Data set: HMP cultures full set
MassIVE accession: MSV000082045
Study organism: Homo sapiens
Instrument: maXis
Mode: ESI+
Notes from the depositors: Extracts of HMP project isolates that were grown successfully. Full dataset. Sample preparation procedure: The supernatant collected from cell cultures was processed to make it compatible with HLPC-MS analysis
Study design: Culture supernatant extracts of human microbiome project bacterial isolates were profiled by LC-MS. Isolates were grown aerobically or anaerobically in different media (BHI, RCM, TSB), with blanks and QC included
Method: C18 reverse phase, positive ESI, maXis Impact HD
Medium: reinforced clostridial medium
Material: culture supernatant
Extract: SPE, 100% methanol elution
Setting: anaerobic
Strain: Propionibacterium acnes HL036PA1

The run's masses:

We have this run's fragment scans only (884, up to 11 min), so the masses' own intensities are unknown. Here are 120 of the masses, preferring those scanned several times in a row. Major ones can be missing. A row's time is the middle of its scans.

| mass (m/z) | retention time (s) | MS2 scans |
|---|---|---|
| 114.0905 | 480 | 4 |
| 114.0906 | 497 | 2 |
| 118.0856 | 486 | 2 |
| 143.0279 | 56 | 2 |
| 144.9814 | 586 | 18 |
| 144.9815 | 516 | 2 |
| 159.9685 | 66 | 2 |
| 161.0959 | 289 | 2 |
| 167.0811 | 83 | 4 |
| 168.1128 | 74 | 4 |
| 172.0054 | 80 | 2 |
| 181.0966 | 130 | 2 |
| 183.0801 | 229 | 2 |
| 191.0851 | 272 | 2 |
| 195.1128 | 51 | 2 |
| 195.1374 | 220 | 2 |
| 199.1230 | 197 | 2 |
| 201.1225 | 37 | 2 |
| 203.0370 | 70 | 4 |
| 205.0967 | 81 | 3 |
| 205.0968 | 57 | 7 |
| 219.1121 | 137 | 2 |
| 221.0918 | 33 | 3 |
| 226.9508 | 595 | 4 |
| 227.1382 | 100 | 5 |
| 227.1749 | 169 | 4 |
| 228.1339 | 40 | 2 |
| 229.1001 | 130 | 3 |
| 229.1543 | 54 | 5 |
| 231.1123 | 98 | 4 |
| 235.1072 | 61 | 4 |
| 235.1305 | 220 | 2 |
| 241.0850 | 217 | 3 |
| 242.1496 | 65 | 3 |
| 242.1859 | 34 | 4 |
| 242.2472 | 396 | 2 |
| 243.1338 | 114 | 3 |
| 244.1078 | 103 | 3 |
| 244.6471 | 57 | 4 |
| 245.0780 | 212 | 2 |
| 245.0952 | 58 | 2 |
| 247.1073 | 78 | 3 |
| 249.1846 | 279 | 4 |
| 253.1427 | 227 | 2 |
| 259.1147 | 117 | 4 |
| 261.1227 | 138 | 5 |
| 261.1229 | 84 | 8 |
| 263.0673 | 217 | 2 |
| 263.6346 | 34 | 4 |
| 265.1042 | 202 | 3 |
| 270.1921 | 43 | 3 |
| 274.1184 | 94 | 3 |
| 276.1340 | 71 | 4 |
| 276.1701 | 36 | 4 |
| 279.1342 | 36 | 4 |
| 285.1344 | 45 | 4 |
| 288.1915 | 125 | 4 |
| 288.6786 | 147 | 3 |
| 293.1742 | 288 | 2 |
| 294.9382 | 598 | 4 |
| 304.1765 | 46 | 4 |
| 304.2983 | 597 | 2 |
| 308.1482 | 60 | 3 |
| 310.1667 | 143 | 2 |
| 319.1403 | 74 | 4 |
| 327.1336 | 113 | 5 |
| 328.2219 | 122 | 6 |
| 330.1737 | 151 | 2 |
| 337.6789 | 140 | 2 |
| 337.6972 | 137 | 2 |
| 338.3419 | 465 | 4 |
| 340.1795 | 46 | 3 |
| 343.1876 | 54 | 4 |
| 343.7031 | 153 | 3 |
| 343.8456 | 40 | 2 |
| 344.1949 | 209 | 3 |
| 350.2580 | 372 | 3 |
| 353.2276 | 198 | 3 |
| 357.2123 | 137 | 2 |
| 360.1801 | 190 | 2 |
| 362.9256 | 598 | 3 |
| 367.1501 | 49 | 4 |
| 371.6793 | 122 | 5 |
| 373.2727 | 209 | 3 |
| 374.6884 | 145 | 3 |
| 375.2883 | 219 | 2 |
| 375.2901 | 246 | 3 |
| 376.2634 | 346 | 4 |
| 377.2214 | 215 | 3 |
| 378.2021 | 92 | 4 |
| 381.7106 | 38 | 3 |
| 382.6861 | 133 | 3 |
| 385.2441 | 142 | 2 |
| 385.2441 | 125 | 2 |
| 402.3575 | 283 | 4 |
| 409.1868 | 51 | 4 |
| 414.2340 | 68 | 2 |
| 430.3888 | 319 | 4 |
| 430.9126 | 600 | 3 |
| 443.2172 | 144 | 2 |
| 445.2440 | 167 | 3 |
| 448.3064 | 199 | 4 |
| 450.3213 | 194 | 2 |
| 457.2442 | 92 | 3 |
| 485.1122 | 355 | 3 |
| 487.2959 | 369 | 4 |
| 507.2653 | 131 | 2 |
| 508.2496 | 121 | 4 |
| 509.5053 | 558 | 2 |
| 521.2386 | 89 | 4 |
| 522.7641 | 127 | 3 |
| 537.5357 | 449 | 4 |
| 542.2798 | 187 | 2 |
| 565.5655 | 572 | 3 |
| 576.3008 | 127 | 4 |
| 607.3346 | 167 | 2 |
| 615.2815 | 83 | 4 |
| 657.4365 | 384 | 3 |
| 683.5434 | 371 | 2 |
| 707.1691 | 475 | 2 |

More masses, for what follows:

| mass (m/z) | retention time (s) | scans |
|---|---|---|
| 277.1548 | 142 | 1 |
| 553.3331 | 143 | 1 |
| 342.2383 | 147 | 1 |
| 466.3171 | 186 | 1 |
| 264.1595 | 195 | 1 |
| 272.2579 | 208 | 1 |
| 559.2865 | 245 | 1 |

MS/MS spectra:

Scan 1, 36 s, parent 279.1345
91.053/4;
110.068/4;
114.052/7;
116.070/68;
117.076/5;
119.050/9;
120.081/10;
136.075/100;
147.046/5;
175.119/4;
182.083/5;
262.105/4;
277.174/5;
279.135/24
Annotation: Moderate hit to tyrosyl-proline, NC(Cc1ccc(O)cc1)C(=O)N1CCCC1C(=O)O; C14H18N2O4 as [M+H]+. The formula is firmer than the structure.

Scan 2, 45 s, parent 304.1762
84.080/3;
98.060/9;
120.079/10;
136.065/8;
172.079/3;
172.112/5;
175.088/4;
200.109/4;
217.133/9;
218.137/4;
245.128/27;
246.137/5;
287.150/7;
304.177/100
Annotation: [M+H]+ of C15H21N5O2; probably N=C(N)NCCCC1NC(=O)C(Cc2ccccc2)NC1=O or a near isomer. Class: Carboxylic acids and derivatives.

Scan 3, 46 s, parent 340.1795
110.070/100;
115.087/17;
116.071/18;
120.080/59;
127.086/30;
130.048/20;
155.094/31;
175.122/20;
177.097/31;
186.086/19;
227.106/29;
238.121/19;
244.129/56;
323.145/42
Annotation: [M+H]+ of C18H21N5O2; a weak lead is Alogliptin, Cn1c(=O)cc(N2CCCC(N)C2)n(Cc2ccccc2C#N)c1=O or something close to it. A better scan would help confirm this.
Structure candidates for C18H21N5O2 [M+H]+, most likely first: Alogliptin, Cn1c(=O)cc(N2CCCC(N)C2)n(Cc2ccccc2C#N)c1=O 38%; something else 62%

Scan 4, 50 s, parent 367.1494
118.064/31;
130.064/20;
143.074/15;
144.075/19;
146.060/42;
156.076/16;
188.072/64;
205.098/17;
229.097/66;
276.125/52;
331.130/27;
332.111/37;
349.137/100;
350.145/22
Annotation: [M+H]+ of C17H22N2O7; probably 1-beta-D-Glucopyranosyl-L-tryptophan, NC(Cc1cn(C2OC(CO)C(O)C(O)C2O)c2ccccc12)C(=O)O or a near isomer.

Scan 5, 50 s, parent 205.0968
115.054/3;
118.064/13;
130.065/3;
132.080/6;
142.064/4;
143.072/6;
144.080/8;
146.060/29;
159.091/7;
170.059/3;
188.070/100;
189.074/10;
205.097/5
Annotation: Neutral formula C11H12N2O2 ([M+H]+); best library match Tryptophan, SMILES c1[nH]c2ccccc2c1CC(N)C(=O)O. Ambiguous: O=C(O)CNCc1c[nH]c2ccccc12 fits too.

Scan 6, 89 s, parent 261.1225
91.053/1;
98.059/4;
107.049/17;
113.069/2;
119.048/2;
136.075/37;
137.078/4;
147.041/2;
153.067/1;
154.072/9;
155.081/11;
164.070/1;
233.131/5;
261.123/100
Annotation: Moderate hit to cyclo(tyrosyl-prolyl), O=C1C(Cc2ccc(O)cc2)N=C(O)C2CCCN12; C14H16N2O3 as [M+H]+. The formula is firmer than the structure. Compound class: Carboxylic acids and derivatives.

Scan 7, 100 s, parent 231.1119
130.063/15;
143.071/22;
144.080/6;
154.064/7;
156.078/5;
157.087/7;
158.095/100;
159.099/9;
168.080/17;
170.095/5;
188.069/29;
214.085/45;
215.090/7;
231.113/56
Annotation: Tetrahydroharman-3-carboxylic acid, C13H14N2O2, [M+H]+, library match (level 2). SMILES C1(C)NC(C(=O)O)Cc2c1[nH]c1ccccc21

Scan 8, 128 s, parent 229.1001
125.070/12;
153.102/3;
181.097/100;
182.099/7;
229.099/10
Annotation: [M+H]+ of C10H16N2O2S; a weak lead is cyclo(methionylpropyl), CSCCC1NC(=O)C2CCCN2C1=O or something close to it.

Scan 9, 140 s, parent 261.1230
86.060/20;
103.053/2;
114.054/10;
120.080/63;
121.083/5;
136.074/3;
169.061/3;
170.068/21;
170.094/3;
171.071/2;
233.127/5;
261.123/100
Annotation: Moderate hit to cyclo(Phe-4-Hyp), O=C1NC(Cc2ccccc2)C(=O)N2CC(O)CC12; C14H16N2O3 as [M+H]+. The formula is firmer than the structure.

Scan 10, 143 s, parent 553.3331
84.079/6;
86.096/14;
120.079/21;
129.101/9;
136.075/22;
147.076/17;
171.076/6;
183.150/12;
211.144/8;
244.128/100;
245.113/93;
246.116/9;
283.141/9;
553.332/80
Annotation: [M+H]+ of C26H44N6O7; a weak lead is CC(C)CC(N)C(=O)N1CCCC1C(=O)NC(C(=O)N1CCCC1C(=O)NC(CCC(N)=O)C(=O)O)C(C)C or something close to it.

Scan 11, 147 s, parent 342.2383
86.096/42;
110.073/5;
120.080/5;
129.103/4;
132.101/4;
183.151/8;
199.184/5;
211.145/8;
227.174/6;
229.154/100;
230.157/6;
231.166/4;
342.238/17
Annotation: [M+H]+ of C17H31N3O4: diprotin A, CCC(C)C(N)C(=O)N1CCCC1C(=O)NC(C(=O)O)C(C)CC, or an isomer much like it. Class: Carboxylic acids and derivatives.
Structure candidates for C17H31N3O4 [M+H]+, most likely first: diprotin A, CCC(C)C(N)C(=O)N1CCCC1C(=O)NC(C(=O)O)C(C)CC 32%; Leu-Pro-Ile, CCC(C)C(NC(=O)C1CCCN1C(=O)C(N)CC(C)C)C(=O)O 6%; Ile-Pro-Leu, CCC(C)C(N)C(=O)N1CCCC1C(=O)NC(CC(C)C)C(=O)O 4%; Leu-Pro-Leu, CC(C)CC(N)C(=O)N1CCCC1C(=O)NC(CC(C)C)C(=O)O 3%; something else 55%

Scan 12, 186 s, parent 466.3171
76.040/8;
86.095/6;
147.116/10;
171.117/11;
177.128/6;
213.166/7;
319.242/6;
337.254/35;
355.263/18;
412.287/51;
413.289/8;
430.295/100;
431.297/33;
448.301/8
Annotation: [M+H]+ of C26H43NO6; a weak lead is glycohyocholic acid, CC(CCC(=O)NCC(=O)O)C1CCC2C3C(O)C(O)C4CC(O)CCC4(C)C3CCC12C or something close to it.

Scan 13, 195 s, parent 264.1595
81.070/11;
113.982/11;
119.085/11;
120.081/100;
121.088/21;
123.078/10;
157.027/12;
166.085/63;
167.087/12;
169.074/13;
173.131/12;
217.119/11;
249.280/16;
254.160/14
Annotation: [M+H]+ of C15H21NO3; a weak lead is Phe-C6:0, CCCCCC(=O)NC(Cc1ccccc1)C(=O)O or something close to it.
Structure candidates for C15H21NO3 [M+H]+, most likely first: Phe-C6:0, CCCCCC(=O)NC(Cc1ccccc1)C(=O)O 14%; 2-(4-methylpentanoylamino)-3-phenylpropanoic acid, CC(C)CCC(=O)NC(Cc1ccccc1)C(=O)O 13%; something else 73%

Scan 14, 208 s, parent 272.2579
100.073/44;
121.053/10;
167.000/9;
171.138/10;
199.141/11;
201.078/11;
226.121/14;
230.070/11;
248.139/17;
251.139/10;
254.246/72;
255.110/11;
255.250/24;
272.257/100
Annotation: A weak lead: SPB 16:1;O2, C16H33NO2, [M+H]+.

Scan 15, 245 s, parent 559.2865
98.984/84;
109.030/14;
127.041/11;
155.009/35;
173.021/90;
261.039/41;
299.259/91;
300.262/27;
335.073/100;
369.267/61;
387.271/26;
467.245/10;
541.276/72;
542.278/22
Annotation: Probably LPI 15:0, C24H47O12P, as [M+H]+.

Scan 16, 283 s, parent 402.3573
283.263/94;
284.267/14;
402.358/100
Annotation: [M]+ of C23H48NO4; probably 2-hexadecanoyloxyethyl-bis(2-hydroxyethyl)-methylazanium, CCCCCCCCCCCCCCCC(=O)OCC[N+](C)(CCO)CCO or a near isomer.

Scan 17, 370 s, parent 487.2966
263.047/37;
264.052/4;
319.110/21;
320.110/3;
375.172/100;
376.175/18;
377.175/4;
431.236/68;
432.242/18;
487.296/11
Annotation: [M+H]+ of C29H43O4P; best candidate, uncertain: CC(C)(C)c1cc2c(c(C(C)(C)C)c1)OP(=O)(O)Oc1c(cc(C(C)(C)C)cc1C(C)(C)C)C2.

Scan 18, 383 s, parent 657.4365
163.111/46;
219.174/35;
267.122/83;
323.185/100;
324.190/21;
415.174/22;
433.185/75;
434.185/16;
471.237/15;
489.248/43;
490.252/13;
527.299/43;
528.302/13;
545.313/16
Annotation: [M+H]+ of C39H60O8; best candidate, uncertain: CC(C)(C)c1cc(CCC(=O)OCC(CO)(CO)COC(=O)CCc2cc(C(C)(C)C)c(O)c(C(C)(C)C)c2)cc(C(C)(C)C)c1O. Class: Benzene and substituted derivatives.
Structure candidates for C39H60O8 [M+H]+, most likely first: CC(C)(C)c1cc(CCC(=O)OCC(CO)(CO)COC(=O)CCc2cc(C(C)(C)C)c(O)c(C(C)(C)C)c2)cc(C(C)(C)C)c1O 63%; CC(C)(C)c1cc(CCC(=O)OCC(C)(COC(=O)CCc2cc(C(C)(C)C)c(O)c(C(C)(C)C)c2)C(O)O)cc(C(C)(C)C)c1O 7%; something else 30%

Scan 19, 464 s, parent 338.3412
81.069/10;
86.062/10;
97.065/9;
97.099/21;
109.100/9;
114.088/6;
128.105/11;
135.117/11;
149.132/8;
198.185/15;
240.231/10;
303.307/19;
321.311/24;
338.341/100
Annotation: Probably FA 22:1 amide, C22H43NO, as [M+H]+.

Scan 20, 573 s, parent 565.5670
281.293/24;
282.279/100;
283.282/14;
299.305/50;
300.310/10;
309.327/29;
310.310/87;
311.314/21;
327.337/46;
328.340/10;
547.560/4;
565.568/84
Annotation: [M+H]+ of C36H72N2O2; probably N-[2-(hexadecanoylamino)ethyl]octadecanamide, CCCCCCCCCCCCCCCCCC(=O)NCCNC(=O)CCCCCCCCCCCCCCC or a near isomer. Class: Fatty Acyls.

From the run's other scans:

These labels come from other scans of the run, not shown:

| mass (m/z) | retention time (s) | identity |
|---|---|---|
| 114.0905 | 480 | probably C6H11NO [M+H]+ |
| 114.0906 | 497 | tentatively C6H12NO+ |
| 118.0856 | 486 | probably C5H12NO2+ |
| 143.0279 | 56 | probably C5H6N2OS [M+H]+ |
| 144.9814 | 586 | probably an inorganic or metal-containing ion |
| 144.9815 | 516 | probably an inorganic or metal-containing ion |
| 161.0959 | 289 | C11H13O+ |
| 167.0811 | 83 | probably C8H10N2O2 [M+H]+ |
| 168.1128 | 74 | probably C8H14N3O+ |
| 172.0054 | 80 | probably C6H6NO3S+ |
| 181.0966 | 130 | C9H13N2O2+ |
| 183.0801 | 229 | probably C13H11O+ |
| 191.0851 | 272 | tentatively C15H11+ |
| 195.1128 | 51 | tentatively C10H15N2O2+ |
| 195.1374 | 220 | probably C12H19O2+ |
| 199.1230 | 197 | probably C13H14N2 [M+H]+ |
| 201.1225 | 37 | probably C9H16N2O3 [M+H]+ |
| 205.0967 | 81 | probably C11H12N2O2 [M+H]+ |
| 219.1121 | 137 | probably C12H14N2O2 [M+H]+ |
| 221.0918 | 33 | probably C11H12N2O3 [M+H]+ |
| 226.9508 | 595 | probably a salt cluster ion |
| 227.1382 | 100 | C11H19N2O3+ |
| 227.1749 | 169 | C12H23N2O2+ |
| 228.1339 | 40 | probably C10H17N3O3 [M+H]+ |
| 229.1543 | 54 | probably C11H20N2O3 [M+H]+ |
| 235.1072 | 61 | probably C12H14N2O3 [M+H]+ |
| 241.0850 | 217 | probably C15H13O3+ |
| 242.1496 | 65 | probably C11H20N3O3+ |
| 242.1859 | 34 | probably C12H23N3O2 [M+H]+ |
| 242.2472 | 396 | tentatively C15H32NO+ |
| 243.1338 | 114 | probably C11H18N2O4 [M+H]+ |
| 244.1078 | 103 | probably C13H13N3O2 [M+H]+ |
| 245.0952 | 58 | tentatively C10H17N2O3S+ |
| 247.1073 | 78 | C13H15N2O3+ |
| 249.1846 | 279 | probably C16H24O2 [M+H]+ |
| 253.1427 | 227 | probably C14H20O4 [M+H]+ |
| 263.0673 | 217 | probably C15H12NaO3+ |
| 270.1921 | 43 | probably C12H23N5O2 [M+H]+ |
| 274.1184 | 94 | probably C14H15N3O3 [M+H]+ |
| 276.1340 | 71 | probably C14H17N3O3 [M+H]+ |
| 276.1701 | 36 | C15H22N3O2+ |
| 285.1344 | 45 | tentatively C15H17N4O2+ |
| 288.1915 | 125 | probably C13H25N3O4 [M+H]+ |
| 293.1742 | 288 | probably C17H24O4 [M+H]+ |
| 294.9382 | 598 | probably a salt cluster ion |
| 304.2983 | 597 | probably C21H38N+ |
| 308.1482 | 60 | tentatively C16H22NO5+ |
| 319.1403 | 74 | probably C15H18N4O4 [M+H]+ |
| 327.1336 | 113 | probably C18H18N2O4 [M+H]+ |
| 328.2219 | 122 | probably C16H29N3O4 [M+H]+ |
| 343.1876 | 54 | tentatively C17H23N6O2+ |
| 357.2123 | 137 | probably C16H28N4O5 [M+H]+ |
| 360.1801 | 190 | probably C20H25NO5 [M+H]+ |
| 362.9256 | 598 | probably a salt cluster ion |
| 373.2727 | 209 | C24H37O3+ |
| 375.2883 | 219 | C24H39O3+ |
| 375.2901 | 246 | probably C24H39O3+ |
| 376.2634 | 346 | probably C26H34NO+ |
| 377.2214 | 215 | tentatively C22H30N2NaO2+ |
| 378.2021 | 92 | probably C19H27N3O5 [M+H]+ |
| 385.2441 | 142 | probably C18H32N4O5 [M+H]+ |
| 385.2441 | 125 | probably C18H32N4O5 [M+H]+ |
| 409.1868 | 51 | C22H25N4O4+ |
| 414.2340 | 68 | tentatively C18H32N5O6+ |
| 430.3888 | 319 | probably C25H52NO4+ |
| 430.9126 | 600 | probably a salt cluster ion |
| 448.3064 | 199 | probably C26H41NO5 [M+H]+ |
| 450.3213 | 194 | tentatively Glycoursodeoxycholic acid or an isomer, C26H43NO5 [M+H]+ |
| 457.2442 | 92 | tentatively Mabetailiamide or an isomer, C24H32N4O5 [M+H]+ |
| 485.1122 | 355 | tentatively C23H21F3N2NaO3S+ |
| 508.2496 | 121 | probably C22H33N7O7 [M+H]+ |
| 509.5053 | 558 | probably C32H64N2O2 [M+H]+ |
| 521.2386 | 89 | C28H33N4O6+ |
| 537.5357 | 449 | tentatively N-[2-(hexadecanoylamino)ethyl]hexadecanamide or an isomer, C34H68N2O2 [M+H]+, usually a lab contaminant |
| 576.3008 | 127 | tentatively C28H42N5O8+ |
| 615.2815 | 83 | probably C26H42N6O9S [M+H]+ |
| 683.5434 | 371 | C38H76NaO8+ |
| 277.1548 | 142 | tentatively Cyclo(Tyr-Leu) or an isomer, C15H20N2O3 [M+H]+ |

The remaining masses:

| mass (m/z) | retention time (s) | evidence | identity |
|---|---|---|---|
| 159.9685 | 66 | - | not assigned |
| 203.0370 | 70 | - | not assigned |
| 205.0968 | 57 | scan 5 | putatively Tryptophan or an isomer, C11H12N2O2 [M+H]+ |
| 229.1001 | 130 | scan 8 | tentatively cyclo(methionylpropyl) or an isomer, C10H16N2O2S [M+H]+ |
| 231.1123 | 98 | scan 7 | putatively Tetrahydroharman-3-carboxylic acid, C13H14N2O2 [M+H]+ |
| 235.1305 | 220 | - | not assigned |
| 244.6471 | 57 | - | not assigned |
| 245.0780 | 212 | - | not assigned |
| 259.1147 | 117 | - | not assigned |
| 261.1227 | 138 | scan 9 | tentatively cyclo(Phe-4-Hyp) or an isomer, C14H16N2O3 [M+H]+ |
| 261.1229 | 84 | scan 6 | tentatively cyclo(tyrosyl-prolyl) or an isomer, C14H16N2O3 [M+H]+ |
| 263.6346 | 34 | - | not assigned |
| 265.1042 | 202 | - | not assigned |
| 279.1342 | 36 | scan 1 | tentatively tyrosyl-proline or an isomer, C14H18N2O4 [M+H]+ |
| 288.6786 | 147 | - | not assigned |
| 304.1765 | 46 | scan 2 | likely N=C(N)NCCCC1NC(=O)C(Cc2ccccc2)NC1=O or an isomer, C15H21N5O2 [M+H]+ |
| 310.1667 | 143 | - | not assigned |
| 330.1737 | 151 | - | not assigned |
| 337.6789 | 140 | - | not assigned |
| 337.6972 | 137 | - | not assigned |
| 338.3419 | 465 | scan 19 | likely FA 22:1 amide, C22H43NO [M+H]+, usually a lab contaminant |
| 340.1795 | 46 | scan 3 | tentatively Alogliptin or an isomer, C18H21N5O2 [M+H]+ |
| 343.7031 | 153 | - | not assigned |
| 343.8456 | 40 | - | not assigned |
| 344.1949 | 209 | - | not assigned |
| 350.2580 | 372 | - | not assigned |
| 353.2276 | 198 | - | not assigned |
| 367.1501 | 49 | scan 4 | likely 1-beta-D-Glucopyranosyl-L-tryptophan or an isomer, C17H22N2O7 [M+H]+ |
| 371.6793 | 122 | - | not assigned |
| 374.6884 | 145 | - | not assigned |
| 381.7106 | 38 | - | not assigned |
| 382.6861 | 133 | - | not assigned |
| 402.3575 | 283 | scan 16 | likely 2-hexadecanoyloxyethyl-bis(2-hydroxyethyl)-methylazanium or an isomer, C23H48NO4 [M]+, usually a lab contaminant |
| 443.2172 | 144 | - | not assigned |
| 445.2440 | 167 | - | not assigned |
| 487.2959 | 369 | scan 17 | tentatively CC(C)(C)c1cc2c(c(C(C)(C)C)c1)OP(=O)(O)Oc1c(cc(C(C)(C)C)cc1C(C)(C)C)C2, C29H43O4P [M+H]+, usually a lab contaminant |
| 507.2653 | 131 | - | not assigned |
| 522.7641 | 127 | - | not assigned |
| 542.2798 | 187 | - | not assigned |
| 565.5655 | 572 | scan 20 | likely N-[2-(hexadecanoylamino)ethyl]octadecanamide or an isomer, C36H72N2O2 [M+H]+, usually a lab contaminant |
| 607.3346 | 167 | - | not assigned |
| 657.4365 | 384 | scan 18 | tentatively CC(C)(C)c1cc(CCC(=O)OCC(CO)(CO)COC(=O)CCc2cc(C(C)(C)C)c(O)c(C(C)(C)C)c2)cc(C(C)(C)C)c1O, C39H60O8 [M+H]+, usually a lab contaminant |
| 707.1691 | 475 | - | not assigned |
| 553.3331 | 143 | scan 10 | tentatively CC(C)CC(N)C(=O)N1CCCC1C(=O)NC(C(=O)N1CCCC1C(=O)NC(CCC(N)=O)C(=O)O)C(C)C or an isomer, C26H44N6O7 [M+H]+ |
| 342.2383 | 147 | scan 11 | diprotin A or an isomer, C17H31N3O4 [M+H]+ |
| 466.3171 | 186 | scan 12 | tentatively glycohyocholic acid or an isomer, C26H43NO6 [M+H]+ |
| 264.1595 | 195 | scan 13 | tentatively Phe-C6:0 or an isomer, C15H21NO3 [M+H]+ |
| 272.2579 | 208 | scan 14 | tentatively SPB 16:1;O2, C16H33NO2 [M+H]+ |
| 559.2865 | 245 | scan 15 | likely LPI 15:0, C24H47O12P [M+H]+ |

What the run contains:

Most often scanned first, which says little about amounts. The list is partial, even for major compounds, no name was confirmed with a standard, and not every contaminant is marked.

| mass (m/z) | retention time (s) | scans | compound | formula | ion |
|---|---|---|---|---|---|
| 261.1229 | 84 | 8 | tentatively cyclo(tyrosyl-prolyl) or an isomer | C14H16N2O3 | [M+H]+ |
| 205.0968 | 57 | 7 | putatively Tryptophan or an isomer | C11H12N2O2 | [M+H]+ |
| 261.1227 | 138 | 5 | tentatively cyclo(Phe-4-Hyp) or an isomer | C14H16N2O3 | [M+H]+ |
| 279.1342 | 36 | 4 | tentatively tyrosyl-proline or an isomer | C14H18N2O4 | [M+H]+ |
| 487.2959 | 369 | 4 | tentatively CC(C)(C)c1cc2c(c(C(C)(C)C)c1)OP(=O)(O)Oc1c(cc(C(C)(C)C)cc1C(C)(C)C)C2, usually a lab contaminant | C29H43O4P | [M+H]+ |
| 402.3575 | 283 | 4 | likely 2-hexadecanoyloxyethyl-bis(2-hydroxyethyl)-methylazanium or an isomer, usually a lab contaminant | C23H48NO4 | [M]+ |
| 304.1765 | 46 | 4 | likely N=C(N)NCCCC1NC(=O)C(Cc2ccccc2)NC1=O or an isomer | C15H21N5O2 | [M+H]+ |
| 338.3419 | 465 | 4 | likely FA 22:1 amide, usually a lab contaminant | C22H43NO | [M+H]+ |
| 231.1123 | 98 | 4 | putatively Tetrahydroharman-3-carboxylic acid | C13H14N2O2 | [M+H]+ |
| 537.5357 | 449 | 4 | tentatively N-[2-(hexadecanoylamino)ethyl]hexadecanamide or an isomer, usually a lab contaminant | C34H68N2O2 | [M+H]+ |
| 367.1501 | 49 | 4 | likely 1-beta-D-Glucopyranosyl-L-tryptophan or an isomer | C17H22N2O7 | [M+H]+ |
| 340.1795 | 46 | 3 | tentatively Alogliptin or an isomer | C18H21N5O2 | [M+H]+ |
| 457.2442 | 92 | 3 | tentatively Mabetailiamide or an isomer | C24H32N4O5 | [M+H]+ |
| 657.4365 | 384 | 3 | tentatively CC(C)(C)c1cc(CCC(=O)OCC(CO)(CO)COC(=O)CCc2cc(C(C)(C)C)c(O)c(C(C)(C)C)c2)cc(C(C)(C)C)c1O, usually a lab contaminant | C39H60O8 | [M+H]+ |
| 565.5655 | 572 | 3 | likely N-[2-(hexadecanoylamino)ethyl]octadecanamide or an isomer, usually a lab contaminant | C36H72N2O2 | [M+H]+ |
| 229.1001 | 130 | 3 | tentatively cyclo(methionylpropyl) or an isomer | C10H16N2O2S | [M+H]+ |
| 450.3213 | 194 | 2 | tentatively Glycoursodeoxycholic acid or an isomer | C26H43NO5 | [M+H]+ |
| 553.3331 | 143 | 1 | tentatively CC(C)CC(N)C(=O)N1CCCC1C(=O)NC(C(=O)N1CCCC1C(=O)NC(CCC(N)=O)C(=O)O)C(C)C or an isomer | C26H44N6O7 | [M+H]+ |
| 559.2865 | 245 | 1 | likely LPI 15:0 | C24H47O12P | [M+H]+ |
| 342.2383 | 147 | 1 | diprotin A or an isomer | C17H31N3O4 | [M+H]+ |
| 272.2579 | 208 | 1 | tentatively SPB 16:1;O2 | C16H33NO2 | [M+H]+ |
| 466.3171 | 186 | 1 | tentatively glycohyocholic acid or an isomer | C26H43NO6 | [M+H]+ |
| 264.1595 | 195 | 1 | tentatively Phe-C6:0 or an isomer | C15H21NO3 | [M+H]+ |
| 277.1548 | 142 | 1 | tentatively Cyclo(Tyr-Leu) or an isomer | C15H20N2O3 | [M+H]+ |